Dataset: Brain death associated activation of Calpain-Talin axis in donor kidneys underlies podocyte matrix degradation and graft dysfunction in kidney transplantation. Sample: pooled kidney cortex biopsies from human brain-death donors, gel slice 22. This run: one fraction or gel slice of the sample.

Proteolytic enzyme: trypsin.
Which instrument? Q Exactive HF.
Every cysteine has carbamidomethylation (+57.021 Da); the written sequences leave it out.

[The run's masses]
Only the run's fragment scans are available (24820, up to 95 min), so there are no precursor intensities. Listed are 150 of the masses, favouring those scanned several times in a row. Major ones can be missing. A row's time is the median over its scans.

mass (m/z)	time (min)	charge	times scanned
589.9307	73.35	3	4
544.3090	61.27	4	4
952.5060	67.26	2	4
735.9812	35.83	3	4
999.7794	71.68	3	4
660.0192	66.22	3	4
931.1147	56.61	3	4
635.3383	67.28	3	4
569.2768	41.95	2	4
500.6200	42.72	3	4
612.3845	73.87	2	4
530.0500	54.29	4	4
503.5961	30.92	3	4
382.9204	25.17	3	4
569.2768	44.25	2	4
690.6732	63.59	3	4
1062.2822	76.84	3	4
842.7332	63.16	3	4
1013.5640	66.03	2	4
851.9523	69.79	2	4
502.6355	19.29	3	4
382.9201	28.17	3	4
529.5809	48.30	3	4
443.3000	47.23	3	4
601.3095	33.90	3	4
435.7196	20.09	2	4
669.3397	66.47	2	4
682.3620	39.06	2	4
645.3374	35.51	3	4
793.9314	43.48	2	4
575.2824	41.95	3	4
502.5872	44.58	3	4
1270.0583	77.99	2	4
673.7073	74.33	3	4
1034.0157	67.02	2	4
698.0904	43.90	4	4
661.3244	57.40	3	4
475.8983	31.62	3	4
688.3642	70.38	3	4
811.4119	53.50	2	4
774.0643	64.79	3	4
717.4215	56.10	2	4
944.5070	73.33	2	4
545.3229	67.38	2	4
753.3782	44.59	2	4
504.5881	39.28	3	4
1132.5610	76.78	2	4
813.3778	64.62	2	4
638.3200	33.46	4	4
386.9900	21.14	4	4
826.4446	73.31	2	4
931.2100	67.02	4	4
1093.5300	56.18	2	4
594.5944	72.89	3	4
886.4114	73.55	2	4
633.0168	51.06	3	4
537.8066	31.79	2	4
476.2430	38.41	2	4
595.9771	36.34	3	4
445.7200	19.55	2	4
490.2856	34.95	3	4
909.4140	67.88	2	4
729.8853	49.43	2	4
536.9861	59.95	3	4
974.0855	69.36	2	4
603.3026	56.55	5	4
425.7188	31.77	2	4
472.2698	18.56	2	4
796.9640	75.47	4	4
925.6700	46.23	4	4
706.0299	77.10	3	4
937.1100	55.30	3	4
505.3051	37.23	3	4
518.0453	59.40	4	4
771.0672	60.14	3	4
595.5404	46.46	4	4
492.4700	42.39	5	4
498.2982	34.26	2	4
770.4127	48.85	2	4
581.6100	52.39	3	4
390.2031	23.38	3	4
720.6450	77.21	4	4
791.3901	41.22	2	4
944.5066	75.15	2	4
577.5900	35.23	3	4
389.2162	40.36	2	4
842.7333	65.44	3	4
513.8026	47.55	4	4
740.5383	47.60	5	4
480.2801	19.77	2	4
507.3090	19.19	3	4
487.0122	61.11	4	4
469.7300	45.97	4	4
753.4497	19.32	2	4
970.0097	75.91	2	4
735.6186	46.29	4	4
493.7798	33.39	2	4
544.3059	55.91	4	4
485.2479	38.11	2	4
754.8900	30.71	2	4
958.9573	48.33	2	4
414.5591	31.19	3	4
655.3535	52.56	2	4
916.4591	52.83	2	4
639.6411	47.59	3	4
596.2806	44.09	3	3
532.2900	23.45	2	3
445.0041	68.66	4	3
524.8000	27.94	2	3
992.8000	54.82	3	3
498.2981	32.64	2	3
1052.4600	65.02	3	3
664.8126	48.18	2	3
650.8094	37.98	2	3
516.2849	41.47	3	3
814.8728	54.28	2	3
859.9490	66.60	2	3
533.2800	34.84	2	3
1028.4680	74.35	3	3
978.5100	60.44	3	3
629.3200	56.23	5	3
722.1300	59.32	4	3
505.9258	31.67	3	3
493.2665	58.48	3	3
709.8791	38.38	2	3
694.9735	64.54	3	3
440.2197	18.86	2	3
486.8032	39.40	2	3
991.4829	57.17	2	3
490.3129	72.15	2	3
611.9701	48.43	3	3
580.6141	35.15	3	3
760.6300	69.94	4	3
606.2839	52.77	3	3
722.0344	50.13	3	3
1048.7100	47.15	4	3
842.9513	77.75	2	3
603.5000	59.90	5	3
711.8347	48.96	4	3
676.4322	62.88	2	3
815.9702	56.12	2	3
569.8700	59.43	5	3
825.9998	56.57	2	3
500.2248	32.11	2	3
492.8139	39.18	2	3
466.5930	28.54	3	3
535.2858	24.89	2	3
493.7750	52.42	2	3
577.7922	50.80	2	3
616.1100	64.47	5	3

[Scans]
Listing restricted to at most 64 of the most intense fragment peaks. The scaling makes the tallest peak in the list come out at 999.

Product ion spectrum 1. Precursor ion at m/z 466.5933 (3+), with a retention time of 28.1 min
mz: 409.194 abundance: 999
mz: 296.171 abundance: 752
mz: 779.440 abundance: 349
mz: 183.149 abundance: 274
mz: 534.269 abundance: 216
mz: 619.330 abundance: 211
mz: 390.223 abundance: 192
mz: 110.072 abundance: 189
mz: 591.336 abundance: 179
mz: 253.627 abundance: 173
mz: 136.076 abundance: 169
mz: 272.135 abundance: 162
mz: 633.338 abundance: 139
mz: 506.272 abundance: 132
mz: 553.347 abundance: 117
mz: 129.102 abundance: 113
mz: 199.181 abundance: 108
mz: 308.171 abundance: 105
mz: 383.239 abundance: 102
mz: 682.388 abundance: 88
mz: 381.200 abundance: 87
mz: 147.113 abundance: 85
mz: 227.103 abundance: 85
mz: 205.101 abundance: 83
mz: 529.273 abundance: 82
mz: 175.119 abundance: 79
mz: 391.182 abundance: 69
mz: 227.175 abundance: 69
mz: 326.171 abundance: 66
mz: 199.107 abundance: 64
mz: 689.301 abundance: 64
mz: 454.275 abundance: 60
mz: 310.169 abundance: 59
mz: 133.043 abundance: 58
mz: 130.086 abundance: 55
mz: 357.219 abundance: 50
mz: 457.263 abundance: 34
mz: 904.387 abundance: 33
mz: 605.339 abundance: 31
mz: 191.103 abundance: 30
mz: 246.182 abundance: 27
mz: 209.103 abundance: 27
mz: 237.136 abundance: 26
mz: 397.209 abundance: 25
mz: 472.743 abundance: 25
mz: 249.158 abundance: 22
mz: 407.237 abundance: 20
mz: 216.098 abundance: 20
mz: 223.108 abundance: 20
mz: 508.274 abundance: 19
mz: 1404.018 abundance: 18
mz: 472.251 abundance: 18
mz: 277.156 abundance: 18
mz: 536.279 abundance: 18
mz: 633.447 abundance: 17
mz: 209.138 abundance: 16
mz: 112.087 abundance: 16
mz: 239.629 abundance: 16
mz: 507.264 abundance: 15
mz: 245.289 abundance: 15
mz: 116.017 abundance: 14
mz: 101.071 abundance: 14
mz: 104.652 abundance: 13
Marked peaks:
- y(1) +K, 147.113
- y(2) +V, 246.182
- y(3) +H, 383.239
- y(4) +A, 454.275
- y(5) +V, 553.347
- y(6) +E, 682.388
- y(7) +P, 779.440
- y(7)^2, 390.223
- b(2) +RD, 272.135
- b(3) +H, 409.194
- b(3)^2, 205.101
- b(4)^2 +P, 253.627
- b(5) +L, 619.330
- b(5)^2, 310.169
- b(9)^2, 508.274
- y(1)-18, 129.102
- y(1)-17, 130.086
- b(3)-18, 391.182
- a(3), 381.200
- a(5), 591.336
- int. PE-28, 199.107
- int. AH, 209.103
- int. HV-28, 209.138
- int. PE, 227.103
- int. HV, 237.136
- int. VAH, 308.171
- int. PEV, 326.171
- int. PEVA, 397.209
- int. VAHV, 407.237
- int. PEVAH, 534.269
- int. PEVAHV, 633.338
- imm(H), 110.072
- imm(R-17), 112.087
Interpretation: RDHPLPEVAHVK (0.99)
Protein: Cytochrome c oxidase subunit 4 isoform 1, mitochondrial (COX4I1, P13073)

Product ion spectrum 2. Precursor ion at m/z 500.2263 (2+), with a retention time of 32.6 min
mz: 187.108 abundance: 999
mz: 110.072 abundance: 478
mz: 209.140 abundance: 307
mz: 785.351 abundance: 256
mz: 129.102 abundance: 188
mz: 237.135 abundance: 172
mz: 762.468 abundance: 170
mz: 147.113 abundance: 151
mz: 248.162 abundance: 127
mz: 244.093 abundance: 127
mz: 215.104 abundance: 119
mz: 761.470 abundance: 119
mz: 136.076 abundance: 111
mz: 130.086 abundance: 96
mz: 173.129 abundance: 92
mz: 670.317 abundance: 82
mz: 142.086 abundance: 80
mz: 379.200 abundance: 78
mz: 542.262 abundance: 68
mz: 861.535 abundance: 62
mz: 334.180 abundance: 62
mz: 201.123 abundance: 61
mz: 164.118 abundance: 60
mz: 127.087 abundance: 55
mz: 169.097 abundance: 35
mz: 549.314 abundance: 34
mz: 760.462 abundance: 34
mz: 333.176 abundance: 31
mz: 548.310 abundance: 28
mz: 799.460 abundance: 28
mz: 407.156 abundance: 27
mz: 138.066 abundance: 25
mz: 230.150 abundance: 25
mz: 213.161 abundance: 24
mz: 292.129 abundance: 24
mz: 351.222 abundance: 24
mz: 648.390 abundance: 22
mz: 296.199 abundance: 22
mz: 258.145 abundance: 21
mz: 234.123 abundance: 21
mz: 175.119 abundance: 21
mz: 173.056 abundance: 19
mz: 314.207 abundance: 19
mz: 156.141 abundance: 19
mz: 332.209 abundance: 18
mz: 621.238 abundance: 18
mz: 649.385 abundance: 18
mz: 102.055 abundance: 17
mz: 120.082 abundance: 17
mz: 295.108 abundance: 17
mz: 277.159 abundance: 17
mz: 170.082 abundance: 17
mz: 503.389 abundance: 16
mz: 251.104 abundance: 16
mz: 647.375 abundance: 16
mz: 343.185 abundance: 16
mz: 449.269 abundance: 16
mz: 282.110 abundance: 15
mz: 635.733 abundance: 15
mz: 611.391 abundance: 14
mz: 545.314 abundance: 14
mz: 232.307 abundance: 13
Marked peaks:
- y(1) +K, 147.113
- y(2) +T, 248.162
- y(3) +M, 379.200
- y(4) +Y, 542.262
- y(6) +GA, 670.317
- y(7) +D, 785.351
- b(2) +DV, 215.104
- y(1)-18, 129.102
- y(1)-17, 130.086
- y(2)-18, 230.150
- a(2), 187.108
- int. DG, 173.056
- int. DGA, 244.093
- int. GAY, 292.129
- int. DGAY, 407.156
- imm(Y), 136.076
Interpretation: DVDGAYMTK (0.99)
Protein: Keratin, type II cytoskeletal 1 (KRT1, P04264) (or a close relative), a common contaminant

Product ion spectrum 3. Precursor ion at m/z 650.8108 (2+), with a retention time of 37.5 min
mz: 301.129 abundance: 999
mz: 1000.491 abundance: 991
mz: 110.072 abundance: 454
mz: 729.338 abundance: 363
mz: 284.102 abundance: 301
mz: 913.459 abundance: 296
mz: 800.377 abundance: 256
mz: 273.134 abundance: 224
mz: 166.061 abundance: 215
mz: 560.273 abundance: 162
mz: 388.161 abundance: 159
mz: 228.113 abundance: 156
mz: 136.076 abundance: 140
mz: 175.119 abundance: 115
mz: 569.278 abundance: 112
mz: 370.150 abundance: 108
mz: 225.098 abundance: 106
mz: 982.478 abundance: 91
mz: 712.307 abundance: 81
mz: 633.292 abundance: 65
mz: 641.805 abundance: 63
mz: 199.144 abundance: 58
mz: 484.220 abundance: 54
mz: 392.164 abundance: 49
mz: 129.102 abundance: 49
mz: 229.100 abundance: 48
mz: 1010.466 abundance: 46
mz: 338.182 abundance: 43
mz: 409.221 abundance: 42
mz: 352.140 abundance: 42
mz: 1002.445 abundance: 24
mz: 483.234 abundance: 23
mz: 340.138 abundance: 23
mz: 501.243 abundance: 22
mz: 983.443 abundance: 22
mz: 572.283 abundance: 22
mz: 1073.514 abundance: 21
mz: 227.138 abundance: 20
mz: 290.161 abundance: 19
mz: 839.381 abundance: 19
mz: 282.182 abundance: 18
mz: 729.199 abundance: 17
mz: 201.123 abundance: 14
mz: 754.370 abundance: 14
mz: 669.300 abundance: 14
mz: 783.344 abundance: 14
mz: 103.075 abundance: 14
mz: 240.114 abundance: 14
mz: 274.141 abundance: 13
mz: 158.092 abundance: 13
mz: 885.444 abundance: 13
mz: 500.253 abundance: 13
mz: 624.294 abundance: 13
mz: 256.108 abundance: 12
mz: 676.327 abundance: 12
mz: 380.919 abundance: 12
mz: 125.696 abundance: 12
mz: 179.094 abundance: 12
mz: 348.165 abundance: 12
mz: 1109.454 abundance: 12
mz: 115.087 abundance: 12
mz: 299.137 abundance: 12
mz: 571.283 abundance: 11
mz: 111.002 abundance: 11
Marked peaks:
- y(1) +R, 175.119
- y(2) +Y, 338.182
- y(5) +PMY, 729.338
- y(7) +LA, 913.459
- y(8) +S, 1000.491
- y(9)^2 +H, 569.278
- b(2) +YH, 301.129
- b(3) +S, 388.161
- b(4) +L, 501.243
- b(5) +A, 572.283
- b(7) +PM, 800.377
- y(1)-17, 158.092
- y(3)-17, 484.220
- y(5)-17, 712.307
- y(6)-17, 783.344
- y(8)-18, 982.478
- y(9)-18^2, 560.273
- b(3)-18, 370.150
- b(4)-18, 483.234
- a(2), 273.134
- parent-18^2, 641.805
- int. SL, 201.123
- int. HS, 225.098
- int. PM, 229.100
- int. LAP, 282.182
- int. PMY, 392.164
- int. HSLA, 409.221
- imm(H), 110.072
- imm(Y), 136.076
Interpretation: YHSLAPMYYR (0.99)
Protein: Ras-related protein Rab-5C (RAB5C, P51148) (or a close relative)

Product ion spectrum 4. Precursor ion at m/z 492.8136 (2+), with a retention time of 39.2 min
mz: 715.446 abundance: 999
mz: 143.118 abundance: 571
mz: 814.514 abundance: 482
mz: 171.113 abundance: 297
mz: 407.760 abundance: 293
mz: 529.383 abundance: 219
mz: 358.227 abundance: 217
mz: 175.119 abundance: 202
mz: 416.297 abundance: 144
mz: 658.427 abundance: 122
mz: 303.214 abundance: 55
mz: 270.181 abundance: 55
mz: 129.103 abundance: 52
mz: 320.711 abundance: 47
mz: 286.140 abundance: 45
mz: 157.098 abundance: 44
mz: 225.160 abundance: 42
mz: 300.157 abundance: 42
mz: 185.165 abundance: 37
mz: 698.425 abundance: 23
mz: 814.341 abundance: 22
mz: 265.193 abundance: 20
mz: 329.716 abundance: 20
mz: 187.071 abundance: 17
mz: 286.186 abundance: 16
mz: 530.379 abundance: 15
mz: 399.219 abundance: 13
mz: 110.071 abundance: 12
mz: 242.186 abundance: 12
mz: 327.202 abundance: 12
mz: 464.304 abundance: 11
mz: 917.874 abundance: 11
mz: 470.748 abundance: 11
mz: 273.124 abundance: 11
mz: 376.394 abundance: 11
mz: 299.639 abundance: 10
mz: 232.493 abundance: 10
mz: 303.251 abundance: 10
Marked peaks:
- y(1) +R, 175.119
- y(2) +K, 303.214
- y(3) +I, 416.297
- y(4) +I, 529.383
- y(4)^2, 265.193
- y(5) +E, 658.427
- y(5)^2, 329.716
- y(6) +G, 715.446
- y(6)^2, 358.227
- y(7) +V, 814.514
- y(7)^2, 407.760
- y(8)^2 +L, 464.304
- b(2) +GL, 171.113
- b(3) +V, 270.181
- b(4) +G, 327.202
- y(2)-17, 286.186
- y(5)-18^2, 320.711
- y(6)-17, 698.425
- a(2), 143.118
- a(3), 242.186
- int. VG-28, 129.103
- int. VG, 157.098
- int. GE, 187.071
- int. VGE, 286.140
- int. GEI, 300.157
Interpretation: GLVGEIIKR (0.99)
Protein: Nucleoside diphosphate kinase B (NME2, P22392) (or a close relative)

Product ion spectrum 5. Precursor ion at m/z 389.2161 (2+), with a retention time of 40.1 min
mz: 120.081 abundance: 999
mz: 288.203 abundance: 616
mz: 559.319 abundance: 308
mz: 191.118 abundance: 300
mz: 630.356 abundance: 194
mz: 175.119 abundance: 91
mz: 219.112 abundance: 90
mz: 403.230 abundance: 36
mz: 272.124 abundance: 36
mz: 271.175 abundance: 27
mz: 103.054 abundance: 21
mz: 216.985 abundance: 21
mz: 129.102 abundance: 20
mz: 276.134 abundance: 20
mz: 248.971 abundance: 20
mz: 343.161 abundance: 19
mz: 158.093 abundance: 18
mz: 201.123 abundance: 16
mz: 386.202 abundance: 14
Marked peaks:
- y(1) +R, 175.119
- y(2) +I, 288.203
- y(3) +D, 403.230
- y(5) +GV, 559.319
- y(6) +A, 630.356
- b(2) +FA, 219.112
- b(3) +G, 276.134
- y(1)-17, 158.093
- y(2)-17, 271.175
- y(3)-17, 386.202
- a(2), 191.118
- int. GVD, 272.124
- int. AGVD, 343.161
- imm(F), 120.081
Interpretation: FAGVDIR (0.99)
Protein: Small ribosomal subunit protein uS9 (RPS16, P62249)

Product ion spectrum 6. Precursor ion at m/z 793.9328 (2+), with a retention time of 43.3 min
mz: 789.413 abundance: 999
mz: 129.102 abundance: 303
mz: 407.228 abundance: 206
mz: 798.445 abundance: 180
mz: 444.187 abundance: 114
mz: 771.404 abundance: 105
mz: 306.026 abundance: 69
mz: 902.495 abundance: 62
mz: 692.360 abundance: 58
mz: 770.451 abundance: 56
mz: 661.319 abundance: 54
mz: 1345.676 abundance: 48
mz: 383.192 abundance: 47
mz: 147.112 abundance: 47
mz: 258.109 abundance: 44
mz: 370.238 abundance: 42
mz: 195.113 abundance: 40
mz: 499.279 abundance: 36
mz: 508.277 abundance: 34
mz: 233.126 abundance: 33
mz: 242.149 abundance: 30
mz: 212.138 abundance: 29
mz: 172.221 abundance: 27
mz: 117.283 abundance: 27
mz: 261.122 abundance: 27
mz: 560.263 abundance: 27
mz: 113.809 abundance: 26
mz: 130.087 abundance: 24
Marked peaks:
- y(1) +K, 147.112
- y(3) +PY, 407.228
- y(4) +T, 508.277
- y(6) +PS, 692.360
- y(7) +P, 789.413
- y(8) +I, 902.495
- y(11) +QEW, 1345.676
- b(6), 798.445
- y(1)-18, 129.102
- y(1)-17, 130.087
- y(7)-18, 771.404
- a(6), 770.451
- int. PP, 195.113
- int. PY-28, 233.126
- int. IQ, 242.149
- int. QE, 258.109
- int. PY, 261.122
- int. PPST, 383.192
- int. QEW, 444.187
Interpretation: KIQEWIPPSTPYK (0.99)
Protein: NADH dehydrogenase [ubiquinone] 1 alpha subcomplex subunit 12 (NDUFA12, Q9UI09)

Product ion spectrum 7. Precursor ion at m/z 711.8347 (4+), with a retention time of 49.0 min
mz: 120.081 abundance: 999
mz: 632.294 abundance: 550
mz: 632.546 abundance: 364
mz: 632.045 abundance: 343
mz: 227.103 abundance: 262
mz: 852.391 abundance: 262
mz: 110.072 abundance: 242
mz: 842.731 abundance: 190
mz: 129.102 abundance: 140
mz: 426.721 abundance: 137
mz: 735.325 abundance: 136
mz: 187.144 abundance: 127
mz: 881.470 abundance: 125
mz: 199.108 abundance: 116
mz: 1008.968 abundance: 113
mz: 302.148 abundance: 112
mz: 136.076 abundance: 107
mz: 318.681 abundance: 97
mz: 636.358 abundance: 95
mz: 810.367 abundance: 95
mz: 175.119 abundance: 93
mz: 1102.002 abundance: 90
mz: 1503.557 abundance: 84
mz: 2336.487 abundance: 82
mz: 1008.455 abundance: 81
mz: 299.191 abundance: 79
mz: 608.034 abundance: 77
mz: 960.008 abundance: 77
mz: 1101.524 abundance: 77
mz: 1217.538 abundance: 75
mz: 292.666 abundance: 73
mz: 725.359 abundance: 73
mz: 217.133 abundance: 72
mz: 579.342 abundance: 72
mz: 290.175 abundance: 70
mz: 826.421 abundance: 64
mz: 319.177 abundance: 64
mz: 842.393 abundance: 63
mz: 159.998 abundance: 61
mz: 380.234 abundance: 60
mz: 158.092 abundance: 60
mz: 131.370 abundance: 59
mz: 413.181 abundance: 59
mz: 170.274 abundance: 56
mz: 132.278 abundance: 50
Marked peaks:
- y(1) +R, 175.119
- y(5), 579.342
- y(5)^2, 290.175
- y(6) +G, 636.358
- y(6)^2, 318.681
- y(8)^2 +SE, 426.721
- y(11) +SYD, 1217.538
- y(13)^2 +HD, 735.325
- y(15)^2 +PH, 852.391
- y(18)^2 +AQL, 1008.455
- y(19)^2 +W, 1101.524
- y(22)^3 +PPE, 842.393
- y(22)^4, 632.045
- y(1)-17, 158.092
- b(3)-18, 302.148
- int. PE-28, 199.108
- int. PE, 227.103
- int. PEW, 413.181
- int. PEWAQL, 725.359
- imm(H), 110.072
- imm(F), 120.081
- imm(Y), 136.076
- y(22)^4 M+1, 632.294
- y(22)^4 M+2, 632.546
Interpretation: ATFPPEWAQLPHHDSYDSEGPHGLR (0.90)
Protein: Gamma-glutamylaminecyclotransferase (GGACT, Q9BVM4)

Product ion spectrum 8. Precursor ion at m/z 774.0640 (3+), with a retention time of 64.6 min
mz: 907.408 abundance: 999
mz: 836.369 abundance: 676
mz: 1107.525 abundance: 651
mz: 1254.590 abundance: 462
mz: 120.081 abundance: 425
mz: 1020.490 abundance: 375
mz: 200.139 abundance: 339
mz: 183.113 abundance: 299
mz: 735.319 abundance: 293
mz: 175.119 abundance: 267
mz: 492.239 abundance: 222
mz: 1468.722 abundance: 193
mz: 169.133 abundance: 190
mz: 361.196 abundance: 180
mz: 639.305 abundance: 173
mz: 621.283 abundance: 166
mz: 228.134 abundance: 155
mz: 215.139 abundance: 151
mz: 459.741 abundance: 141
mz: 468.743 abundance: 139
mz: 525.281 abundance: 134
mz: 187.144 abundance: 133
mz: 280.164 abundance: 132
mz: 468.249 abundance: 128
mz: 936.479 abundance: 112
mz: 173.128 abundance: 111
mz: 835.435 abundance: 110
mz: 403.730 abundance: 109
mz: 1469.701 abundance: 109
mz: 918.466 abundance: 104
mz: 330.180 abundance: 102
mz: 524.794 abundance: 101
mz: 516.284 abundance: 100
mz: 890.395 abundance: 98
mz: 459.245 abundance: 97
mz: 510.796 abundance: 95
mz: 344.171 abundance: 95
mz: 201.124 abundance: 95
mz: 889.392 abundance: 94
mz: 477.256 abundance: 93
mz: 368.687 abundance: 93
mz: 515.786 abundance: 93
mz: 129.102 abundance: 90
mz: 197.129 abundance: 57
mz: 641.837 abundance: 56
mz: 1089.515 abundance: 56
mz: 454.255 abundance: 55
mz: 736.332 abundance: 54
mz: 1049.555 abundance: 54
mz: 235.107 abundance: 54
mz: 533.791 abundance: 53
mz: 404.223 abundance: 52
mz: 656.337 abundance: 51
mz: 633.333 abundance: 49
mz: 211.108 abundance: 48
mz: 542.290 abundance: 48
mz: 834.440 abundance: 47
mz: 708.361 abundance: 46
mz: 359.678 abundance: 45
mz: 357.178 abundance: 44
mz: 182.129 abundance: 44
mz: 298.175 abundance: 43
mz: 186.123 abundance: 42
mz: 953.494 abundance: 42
Marked peaks:
- y(1) +R, 175.119
- y(2) +W, 361.196
- y(3) +M, 492.239
- y(4) +E, 621.283
- y(5) +N, 735.319
- y(6) +T, 836.369
- y(7) +A, 907.408
- y(8) +L, 1020.490
- y(9) +S, 1107.525
- y(10) +F, 1254.590
- y(12) +TI, 1468.722
- b(2) +QV, 228.134
- b(3) +E, 357.178
- b(5) +GK, 542.290
- b(6) +N, 656.337
- b(9) +PVT, 953.494
- b(9)^2, 477.256
- b(10)^2 +I, 533.791
- y(2)-17, 344.171
- y(7)-18, 889.392
- y(7)-17, 890.395
- y(9)-18, 1089.515
- b(2)-17, 211.108
- b(6)-17, 639.305
- b(7)-17^2, 368.687
- b(8)-18, 834.440
- b(8)-17, 835.435
- b(9)-17, 936.479
- b(9)-18^2, 468.249
- b(9)-17^2, 468.743
- b(10)-17, 1049.555
- b(10)-18^2, 524.794
- b(10)-17^2, 525.281
- b(12)-18^2, 641.837
- a(2), 200.139
- int. PV-28, 169.133
- int. VT-28, 173.128
- int. VT-18, 183.113
- int. GK, 186.123
- int. TI-28, 187.144
- int. PV, 197.129
- int. VT, 201.124
- int. TI, 215.139
- int. FS, 235.107
- int. PVT-18, 280.164
- int. PVT, 298.175
- imm(F), 120.081
Interpretation: QVEGKNPVTIFSLATNEMWR (0.99)
Protein: Single-stranded DNA-binding protein, mitochondrial (SSBP1, Q04837)

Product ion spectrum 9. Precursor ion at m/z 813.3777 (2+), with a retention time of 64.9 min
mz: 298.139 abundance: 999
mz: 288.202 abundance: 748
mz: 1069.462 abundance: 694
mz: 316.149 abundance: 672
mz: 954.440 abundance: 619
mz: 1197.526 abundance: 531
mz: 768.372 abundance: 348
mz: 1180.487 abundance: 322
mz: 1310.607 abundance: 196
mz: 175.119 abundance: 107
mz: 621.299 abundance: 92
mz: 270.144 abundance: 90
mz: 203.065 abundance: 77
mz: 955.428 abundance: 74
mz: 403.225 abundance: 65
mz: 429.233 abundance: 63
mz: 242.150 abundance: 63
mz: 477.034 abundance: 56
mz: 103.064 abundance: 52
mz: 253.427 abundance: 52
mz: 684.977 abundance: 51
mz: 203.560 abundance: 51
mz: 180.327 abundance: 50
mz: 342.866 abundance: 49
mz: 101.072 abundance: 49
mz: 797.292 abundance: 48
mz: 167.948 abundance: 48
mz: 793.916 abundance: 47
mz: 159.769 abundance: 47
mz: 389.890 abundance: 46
Marked peaks:
- y(1) +R, 175.119
- y(2) +L, 288.202
- y(3) +D, 403.225
- y(5) +SM, 621.299
- y(6) +F, 768.372
- y(8) +GE, 954.440
- y(9) +D, 1069.462
- y(10) +Q, 1197.526
- y(11) +L, 1310.607
- b(2) +DS, 203.065
- b(3) +L, 316.149
- b(4) +L, 429.233
- y(10)-17, 1180.487
- b(3)-18, 298.139
- int. LQ, 242.150
- imm(Q), 101.072
Interpretation: DSLLQDGEFSMDLR (0.99)
Protein: Profilin-1 (PFN1, P07737)

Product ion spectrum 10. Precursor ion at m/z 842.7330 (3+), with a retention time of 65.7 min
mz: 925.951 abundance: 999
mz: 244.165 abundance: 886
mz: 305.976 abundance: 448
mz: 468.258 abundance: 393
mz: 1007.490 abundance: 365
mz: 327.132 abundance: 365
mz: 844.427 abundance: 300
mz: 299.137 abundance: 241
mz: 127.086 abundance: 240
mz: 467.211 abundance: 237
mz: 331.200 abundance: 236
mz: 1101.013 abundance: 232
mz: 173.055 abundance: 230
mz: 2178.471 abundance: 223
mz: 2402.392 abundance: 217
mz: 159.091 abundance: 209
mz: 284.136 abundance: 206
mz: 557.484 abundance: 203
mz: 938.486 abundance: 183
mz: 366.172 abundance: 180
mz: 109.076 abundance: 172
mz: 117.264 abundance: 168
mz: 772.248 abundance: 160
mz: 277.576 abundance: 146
Marked peaks:
- y(2) +PK, 244.165
- y(3) +S, 331.200
- y(4) +H, 468.258
- y(8), 938.486
- y(14)^2, 844.427
- y(15)^2 +Y, 925.951
- y(16)^2 +Y, 1007.490
- b(2) +GD, 173.055
- b(4) +GP, 327.132
- int. PW, 284.136
- imm(W), 159.091
Interpretation: GDGPWYYYETIDKELIDHSPK (0.90)
Protein: NADH dehydrogenase [ubiquinone] 1 beta subcomplex subunit 5, mitochondrial (NDUFB5, O43674)

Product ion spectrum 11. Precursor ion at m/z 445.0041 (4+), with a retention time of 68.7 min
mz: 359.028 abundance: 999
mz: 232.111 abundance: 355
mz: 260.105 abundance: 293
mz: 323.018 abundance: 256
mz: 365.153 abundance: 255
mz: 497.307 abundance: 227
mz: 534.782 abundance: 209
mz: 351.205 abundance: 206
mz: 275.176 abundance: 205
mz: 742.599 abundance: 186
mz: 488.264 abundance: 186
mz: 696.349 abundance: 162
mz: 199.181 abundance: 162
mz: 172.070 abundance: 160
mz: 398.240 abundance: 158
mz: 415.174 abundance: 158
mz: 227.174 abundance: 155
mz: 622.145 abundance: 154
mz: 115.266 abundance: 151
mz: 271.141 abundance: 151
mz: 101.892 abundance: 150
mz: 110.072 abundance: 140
Marked peaks:
- y(3) +FGK, 351.205
- y(4) +H, 488.264
- y(6) +AH, 696.349
- y(9)^2 +CVL, 534.782
- b(2) +LL, 227.174
- b(4) +GN, 398.240
- b(5) +V, 497.307
- a(2), 199.181
- int. GNV, 271.141
- imm(H), 110.072
Interpretation: LLGNVLVCVLAHHFGK (0.90)
Protein: Hemoglobin subunit beta (HBB, P68871) (or a close relative)

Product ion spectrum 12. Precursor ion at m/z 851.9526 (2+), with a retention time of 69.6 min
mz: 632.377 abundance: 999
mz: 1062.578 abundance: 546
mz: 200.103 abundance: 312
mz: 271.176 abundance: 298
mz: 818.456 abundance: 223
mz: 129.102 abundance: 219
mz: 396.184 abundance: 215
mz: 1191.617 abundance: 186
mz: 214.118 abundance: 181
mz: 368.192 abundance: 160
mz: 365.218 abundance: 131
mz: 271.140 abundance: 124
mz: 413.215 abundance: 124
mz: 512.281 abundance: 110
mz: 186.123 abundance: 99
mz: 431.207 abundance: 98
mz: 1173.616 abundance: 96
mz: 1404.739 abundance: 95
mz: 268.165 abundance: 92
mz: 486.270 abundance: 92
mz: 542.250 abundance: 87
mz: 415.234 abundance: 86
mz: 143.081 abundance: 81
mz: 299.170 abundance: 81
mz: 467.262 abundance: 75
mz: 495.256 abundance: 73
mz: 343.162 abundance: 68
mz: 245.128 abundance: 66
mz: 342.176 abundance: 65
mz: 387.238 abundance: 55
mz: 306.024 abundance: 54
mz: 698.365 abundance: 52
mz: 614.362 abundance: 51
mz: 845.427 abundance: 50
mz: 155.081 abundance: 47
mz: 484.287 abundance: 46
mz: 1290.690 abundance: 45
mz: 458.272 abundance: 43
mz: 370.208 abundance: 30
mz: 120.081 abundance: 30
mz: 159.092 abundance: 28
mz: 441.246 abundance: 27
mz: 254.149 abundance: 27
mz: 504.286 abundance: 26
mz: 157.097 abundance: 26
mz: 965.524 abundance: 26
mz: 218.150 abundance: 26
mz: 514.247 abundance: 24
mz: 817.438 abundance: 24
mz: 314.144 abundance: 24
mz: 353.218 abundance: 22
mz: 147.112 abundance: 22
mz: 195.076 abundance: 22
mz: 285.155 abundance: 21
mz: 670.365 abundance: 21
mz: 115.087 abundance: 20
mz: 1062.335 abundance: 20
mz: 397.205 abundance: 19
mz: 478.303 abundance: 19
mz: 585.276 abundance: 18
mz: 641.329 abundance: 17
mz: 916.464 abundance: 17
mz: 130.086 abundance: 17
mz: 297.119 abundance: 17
Marked peaks:
- y(1) +K, 147.112
- y(2) +A, 218.150
- y(3) +F, 365.218
- y(4) +L, 478.303
- y(6) +PG, 632.377
- y(7) +W, 818.456
- y(8) +F, 965.524
- y(9) +P, 1062.578
- y(10) +E, 1191.617
- y(11) +V, 1290.690
- y(12) +N, 1404.739
- b(2) +AA, 143.081
- b(3) +G, 200.103
- b(4) +V, 299.170
- b(5) +N, 413.215
- b(6) +V, 512.281
- b(7) +E, 641.329
- y(1)-18, 129.102
- y(1)-17, 130.086
- y(10)-18, 1173.616
- b(5)-17, 396.184
- b(6)-17, 495.256
- a(2), 115.087
- a(4), 271.176
- a(6), 484.287
- int. PG, 155.081
- int. GV, 157.097
- int. VN-28, 186.123
- int. VN, 214.118
- int. PF, 245.128
- int. PGL, 268.165
- int. GVN, 271.140
- int. AGVN, 342.176
- int. NVE, 343.162
- int. GVNV, 370.208
- int. PGLF, 415.234
- int. PFW, 431.207
- int. PGLFA, 486.270
- int. PFWPGL, 698.365
- imm(F), 120.081
- imm(W), 159.092
Interpretation: AAGVNVEPFWPGLFAK (0.99)
Protein: Large ribosomal subunit protein P1 (RPLP1, P05386)

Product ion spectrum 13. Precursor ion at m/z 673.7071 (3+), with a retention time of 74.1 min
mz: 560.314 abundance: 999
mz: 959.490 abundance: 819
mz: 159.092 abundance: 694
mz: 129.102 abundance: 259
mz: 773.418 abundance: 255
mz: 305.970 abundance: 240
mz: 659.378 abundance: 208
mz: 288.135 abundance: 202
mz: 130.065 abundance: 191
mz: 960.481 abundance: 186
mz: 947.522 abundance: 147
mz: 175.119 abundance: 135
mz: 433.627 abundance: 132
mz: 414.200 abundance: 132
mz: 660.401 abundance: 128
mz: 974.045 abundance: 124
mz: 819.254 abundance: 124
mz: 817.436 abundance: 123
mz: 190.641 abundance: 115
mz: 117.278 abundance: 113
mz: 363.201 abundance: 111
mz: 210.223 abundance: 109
Marked peaks:
- y(1) +R, 175.119
- y(5), 560.314
- y(6) +V, 659.378
- y(7) +N, 773.418
- y(9) +GE, 959.490
- b(3) +SKF, 363.201
- b(6) +ALI, 660.401
- b(8) +TW, 947.522
- int. TW, 288.135
- imm(W), 159.092
Interpretation: SKFALITWIGENVSGLQR (0.90)
Protein: Coactosin-like protein (COTL1, Q14019)

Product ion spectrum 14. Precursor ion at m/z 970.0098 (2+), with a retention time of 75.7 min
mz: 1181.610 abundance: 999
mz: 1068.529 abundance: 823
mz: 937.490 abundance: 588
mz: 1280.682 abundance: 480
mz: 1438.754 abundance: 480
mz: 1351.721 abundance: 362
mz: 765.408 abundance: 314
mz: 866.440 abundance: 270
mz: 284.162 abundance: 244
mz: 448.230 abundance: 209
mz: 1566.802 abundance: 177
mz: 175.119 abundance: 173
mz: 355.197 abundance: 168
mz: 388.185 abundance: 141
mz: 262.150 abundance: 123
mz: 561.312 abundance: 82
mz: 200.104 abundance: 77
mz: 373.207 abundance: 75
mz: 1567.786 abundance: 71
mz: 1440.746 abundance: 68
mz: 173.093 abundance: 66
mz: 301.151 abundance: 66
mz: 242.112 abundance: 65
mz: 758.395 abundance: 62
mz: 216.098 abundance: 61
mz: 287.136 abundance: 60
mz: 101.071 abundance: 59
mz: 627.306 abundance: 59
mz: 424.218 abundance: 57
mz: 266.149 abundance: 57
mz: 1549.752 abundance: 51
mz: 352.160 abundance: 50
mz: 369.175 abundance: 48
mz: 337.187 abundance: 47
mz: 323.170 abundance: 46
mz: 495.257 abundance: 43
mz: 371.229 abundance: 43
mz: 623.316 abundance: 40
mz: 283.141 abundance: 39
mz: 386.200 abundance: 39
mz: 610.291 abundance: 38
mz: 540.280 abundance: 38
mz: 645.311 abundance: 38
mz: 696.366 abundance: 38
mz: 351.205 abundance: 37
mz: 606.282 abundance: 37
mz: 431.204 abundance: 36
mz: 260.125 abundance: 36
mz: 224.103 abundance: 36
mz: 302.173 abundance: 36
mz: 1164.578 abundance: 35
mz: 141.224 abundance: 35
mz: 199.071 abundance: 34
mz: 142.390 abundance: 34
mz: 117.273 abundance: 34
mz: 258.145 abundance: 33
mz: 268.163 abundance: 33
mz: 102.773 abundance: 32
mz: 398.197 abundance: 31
Marked peaks:
- y(1) +R, 175.119
- y(2) +S, 262.150
- y(3) +W, 448.230
- y(4) +I, 561.312
- y(6) +GF, 765.408
- y(7) +T, 866.440
- y(8) +A, 937.490
- y(9) +M, 1068.529
- y(10) +L, 1181.610
- y(11) +V, 1280.682
- y(12) +A, 1351.721
- y(13) +S, 1438.754
- y(14) +Q, 1566.802
- b(3) +LST, 302.173
- b(4) +A, 373.207
- b(8), 758.395
- y(3)-17, 431.204
- y(10)-17, 1164.578
- b(3)-18, 284.162
- b(4)-18, 355.197
- int. TA, 173.093
- int. AQ, 200.104
- int. QS, 216.098
- int. STA-18, 242.112
- int. SAV, 258.145
- int. STA, 260.125
- int. TAQ-18, 283.141
- int. AQS, 287.136
- int. TAQ, 301.151
- int. SAVL, 371.229
- int. QSAV, 386.200
- int. STAQ, 388.185
- imm(Q), 101.071
Interpretation: LSTAQSAVLMATGFIWSR (0.99)
Protein: Mitochondrial pyruvate carrier 2 (MPC2, O95563)

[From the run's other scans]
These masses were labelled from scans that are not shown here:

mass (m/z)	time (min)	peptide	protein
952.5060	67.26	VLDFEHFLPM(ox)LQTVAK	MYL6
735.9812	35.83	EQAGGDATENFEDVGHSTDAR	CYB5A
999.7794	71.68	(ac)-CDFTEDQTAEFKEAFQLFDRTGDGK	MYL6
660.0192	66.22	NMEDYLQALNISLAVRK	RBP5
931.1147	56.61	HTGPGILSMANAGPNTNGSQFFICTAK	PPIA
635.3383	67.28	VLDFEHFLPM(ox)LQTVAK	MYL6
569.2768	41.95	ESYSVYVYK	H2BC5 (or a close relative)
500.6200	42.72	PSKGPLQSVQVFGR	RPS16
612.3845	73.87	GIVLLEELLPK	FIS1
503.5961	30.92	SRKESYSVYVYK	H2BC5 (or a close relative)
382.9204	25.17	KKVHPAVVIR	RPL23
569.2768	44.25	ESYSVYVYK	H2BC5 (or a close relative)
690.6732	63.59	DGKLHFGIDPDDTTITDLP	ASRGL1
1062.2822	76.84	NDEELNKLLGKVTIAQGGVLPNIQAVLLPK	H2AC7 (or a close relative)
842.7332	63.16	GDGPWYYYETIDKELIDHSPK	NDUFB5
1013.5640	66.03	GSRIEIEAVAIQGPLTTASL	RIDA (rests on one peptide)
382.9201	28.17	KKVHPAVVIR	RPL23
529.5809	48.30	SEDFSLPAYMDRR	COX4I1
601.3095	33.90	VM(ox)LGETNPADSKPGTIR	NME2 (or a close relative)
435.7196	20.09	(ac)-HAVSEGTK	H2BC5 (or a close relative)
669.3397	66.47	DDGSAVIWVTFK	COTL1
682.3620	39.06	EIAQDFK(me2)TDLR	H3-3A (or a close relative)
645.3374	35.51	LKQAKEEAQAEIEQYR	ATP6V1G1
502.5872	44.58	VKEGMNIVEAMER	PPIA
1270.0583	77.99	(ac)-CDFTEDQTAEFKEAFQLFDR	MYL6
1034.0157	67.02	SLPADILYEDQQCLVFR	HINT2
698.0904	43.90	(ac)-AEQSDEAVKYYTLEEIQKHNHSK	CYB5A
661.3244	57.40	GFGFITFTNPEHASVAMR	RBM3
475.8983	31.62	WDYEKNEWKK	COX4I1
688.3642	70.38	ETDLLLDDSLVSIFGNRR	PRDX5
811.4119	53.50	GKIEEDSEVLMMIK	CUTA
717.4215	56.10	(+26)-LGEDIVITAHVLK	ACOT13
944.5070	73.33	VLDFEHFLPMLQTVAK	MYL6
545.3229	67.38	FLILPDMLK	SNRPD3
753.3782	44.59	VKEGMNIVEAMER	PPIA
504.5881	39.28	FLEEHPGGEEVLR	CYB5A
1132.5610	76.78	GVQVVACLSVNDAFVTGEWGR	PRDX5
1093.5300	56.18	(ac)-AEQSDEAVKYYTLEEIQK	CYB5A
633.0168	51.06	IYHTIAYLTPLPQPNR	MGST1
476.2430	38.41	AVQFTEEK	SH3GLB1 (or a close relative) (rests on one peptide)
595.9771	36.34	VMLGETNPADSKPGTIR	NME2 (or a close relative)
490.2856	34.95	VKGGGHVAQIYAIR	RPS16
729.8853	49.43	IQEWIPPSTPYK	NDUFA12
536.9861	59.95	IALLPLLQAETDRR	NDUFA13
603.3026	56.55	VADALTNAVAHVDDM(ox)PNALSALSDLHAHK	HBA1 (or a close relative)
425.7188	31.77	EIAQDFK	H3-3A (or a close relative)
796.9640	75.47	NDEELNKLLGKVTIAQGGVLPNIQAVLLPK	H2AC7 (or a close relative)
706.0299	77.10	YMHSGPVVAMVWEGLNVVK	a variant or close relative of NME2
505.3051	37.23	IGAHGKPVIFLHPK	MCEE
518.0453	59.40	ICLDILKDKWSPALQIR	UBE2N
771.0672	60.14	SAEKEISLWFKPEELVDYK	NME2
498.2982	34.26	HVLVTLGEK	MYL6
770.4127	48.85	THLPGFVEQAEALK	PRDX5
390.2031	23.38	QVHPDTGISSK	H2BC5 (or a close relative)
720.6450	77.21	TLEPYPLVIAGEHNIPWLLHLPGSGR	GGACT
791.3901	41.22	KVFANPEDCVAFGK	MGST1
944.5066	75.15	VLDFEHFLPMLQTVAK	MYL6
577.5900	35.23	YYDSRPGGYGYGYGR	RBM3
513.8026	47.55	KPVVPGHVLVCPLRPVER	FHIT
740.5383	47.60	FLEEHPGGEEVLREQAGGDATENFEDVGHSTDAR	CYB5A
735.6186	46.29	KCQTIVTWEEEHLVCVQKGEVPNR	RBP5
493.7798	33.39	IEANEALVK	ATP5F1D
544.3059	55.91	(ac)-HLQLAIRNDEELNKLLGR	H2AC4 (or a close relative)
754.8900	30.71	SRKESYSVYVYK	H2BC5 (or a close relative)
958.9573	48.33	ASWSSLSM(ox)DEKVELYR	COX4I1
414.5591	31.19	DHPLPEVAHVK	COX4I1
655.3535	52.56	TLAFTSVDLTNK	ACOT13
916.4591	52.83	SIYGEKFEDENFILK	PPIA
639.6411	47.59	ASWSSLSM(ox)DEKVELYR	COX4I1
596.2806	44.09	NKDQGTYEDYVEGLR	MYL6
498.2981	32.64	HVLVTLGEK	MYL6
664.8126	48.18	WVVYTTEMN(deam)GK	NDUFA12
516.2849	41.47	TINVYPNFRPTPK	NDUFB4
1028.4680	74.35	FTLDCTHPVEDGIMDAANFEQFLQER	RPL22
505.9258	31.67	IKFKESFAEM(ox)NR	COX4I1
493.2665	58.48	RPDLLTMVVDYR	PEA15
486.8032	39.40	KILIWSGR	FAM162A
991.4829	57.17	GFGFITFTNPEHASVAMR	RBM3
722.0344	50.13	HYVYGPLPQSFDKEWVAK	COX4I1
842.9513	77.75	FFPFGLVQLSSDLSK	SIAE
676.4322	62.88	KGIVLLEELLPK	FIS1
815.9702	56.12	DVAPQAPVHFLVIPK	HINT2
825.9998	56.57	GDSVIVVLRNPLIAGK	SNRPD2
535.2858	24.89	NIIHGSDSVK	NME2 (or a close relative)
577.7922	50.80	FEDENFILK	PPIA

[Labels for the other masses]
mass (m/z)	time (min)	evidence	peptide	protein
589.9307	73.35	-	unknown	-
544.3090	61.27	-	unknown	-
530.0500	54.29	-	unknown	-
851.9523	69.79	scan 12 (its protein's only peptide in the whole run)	AAGVNVEPFWPGLFAK	RPLP1 (rests on one peptide)
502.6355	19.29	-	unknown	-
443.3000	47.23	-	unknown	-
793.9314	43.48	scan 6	KIQEWIPPSTPYK	NDUFA12
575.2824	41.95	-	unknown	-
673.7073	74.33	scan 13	SKFALITWIGENVSGLQR	COTL1
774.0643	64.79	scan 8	QVEGKNPVTIFSLATNEMWR	SSBP1
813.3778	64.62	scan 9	DSLLQDGEFSMDLR	PFN1
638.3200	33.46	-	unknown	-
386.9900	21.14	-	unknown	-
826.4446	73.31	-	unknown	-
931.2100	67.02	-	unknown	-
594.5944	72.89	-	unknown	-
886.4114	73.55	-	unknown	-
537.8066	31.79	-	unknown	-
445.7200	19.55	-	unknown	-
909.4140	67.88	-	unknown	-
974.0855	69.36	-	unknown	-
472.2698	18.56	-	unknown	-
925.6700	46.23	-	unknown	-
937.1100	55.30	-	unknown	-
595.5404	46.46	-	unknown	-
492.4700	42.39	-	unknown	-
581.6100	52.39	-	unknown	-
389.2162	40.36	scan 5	FAGVDIR	RPS16
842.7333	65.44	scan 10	GDGPWYYYETIDKELIDHSPK	NDUFB5
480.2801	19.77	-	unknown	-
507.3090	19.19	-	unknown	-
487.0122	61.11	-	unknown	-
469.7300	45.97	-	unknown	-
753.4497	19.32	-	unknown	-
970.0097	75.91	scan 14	LSTAQSAVLMATGFIWSR	MPC2
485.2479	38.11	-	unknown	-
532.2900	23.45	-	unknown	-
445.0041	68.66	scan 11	LLGNVLVCVLAHHFGK	HBB (or a close relative)
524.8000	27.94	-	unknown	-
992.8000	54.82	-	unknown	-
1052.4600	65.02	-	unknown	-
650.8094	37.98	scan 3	YHSLAPMYYR	RAB5C (or a close relative)
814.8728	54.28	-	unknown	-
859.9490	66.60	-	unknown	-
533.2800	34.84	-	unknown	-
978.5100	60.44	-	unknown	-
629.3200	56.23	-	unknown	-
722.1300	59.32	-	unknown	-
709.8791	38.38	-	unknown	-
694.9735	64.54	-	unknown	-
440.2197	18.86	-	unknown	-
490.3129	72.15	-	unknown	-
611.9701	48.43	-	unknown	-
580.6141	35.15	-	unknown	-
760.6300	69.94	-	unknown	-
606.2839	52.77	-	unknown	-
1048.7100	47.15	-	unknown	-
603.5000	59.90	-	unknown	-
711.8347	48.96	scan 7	ATFPPEWAQLPHHDSYDSEGPHGLR	GGACT
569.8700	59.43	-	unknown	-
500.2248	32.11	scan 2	DVDGAYMTK	KRT1 (or a close relative), a contaminant
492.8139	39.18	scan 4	GLVGEIIKR	NME2 (or a close relative)
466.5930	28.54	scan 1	RDHPLPEVAHVK	COX4I1
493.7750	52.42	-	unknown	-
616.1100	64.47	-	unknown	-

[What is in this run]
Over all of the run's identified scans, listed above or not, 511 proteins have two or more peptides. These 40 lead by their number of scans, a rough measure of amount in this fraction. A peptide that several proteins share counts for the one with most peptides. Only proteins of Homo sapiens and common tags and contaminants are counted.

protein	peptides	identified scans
Histone H2A type 1-D (H2AC7, P20671) (or a close relative)	15	197
Histone H2B type 1-D (H2BC5, P58876) (or a close relative)	16	169
Hemoglobin subunit beta (HBB, P68871)	20	143
Cytochrome c oxidase subunit 4 isoform 1, mitochondrial (COX4I1, P13073)	24	135
Hemoglobin subunit alpha (HBA1, P69905)	10	131
Histone H3.3 (H3-3A, P84243)	21	107
Peptidyl-prolyl cis-trans isomerase A (PPIA, P62937)	15	104
Cytochrome b5 (CYB5A, P00167)	14	79
Histone H2A type 1-B/E (H2AC4, P04908) (or a close relative)	3	76
Myosin light polypeptide 6 (MYL6, P60660)	18	75
Retinol-binding protein 5 (RBP5, P82980)	15	64
ATP synthase F(1) complex subunit delta, mitochondrial (ATP5F1D, P30049)	7	64
Peroxiredoxin-5, mitochondrial (PRDX5, P30044)	17	63
Nucleoside diphosphate kinase B (NME2, P22392)	17	54
Glutathione S-transferase 3, mitochondrial (MGST3, O14880)	7	52
Keratin, type II cytoskeletal 1 (KRT1, P04264), a common contaminant	35	49
OCIA domain-containing protein 2 (OCIAD2, Q56VL3)	15	46
Adenosine 5'-monophosphoramidase HINT2 (HINT2, Q9BX68)	11	46
Small ribosomal subunit protein uS9 (RPS16, P62249)	21	45
NADH dehydrogenase [ubiquinone] 1 alpha subcomplex subunit 13 (NDUFA13, Q9P0J0)	15	45
NADH dehydrogenase [ubiquinone] 1 alpha subcomplex subunit 12 (NDUFA12, Q9UI09)	17	43
Acyl-coenzyme A thioesterase 13 (ACOT13, Q9NPJ3)	8	42
Small ribosomal subunit protein eS19 (RPS19, P39019)	21	40
Coactosin-like protein (COTL1, Q14019)	17	35
Microsomal glutathione S-transferase 1 (MGST1, P10620)	8	33
Protein FAM162A (FAM162A, Q96A26)	13	31
Histone H2A.Z (H2AZ1, P0C0S5) (or a close relative)	4	31
Superoxide dismutase [Cu-Zn] (SOD1, P00441)	15	30
Keratin, type I cytoskeletal 10 (KRT10, P13645), a common contaminant	27	29
NADH dehydrogenase [ubiquinone] 1 beta subcomplex subunit 5, mitochondrial (NDUFB5, O43674)	8	29
Small ribosomal subunit protein uS8 (RPS15A, P62244)	13	28
Gamma-glutamylaminecyclotransferase (GGACT, Q9BVM4)	10	28
Actin, cytoplasmic 2 (ACTG1, P63261)	20	27
Albumin (ALB, P02769, Bos taurus), a common contaminant	19	27
Ubiquitin-conjugating enzyme E2 N (UBE2N, P61088)	14	27
Single-stranded DNA-binding protein, mitochondrial (SSBP1, Q04837)	12	27
Small ribosomal subunit protein uS11 (RPS14, P62263)	10	27
NPC intracellular cholesterol transporter 2 (NPC2, P61916)	14	26
Profilin-1 (PFN1, P07737)	13	26
Large ribosomal subunit protein uL14 (RPL23, P62829)	12	26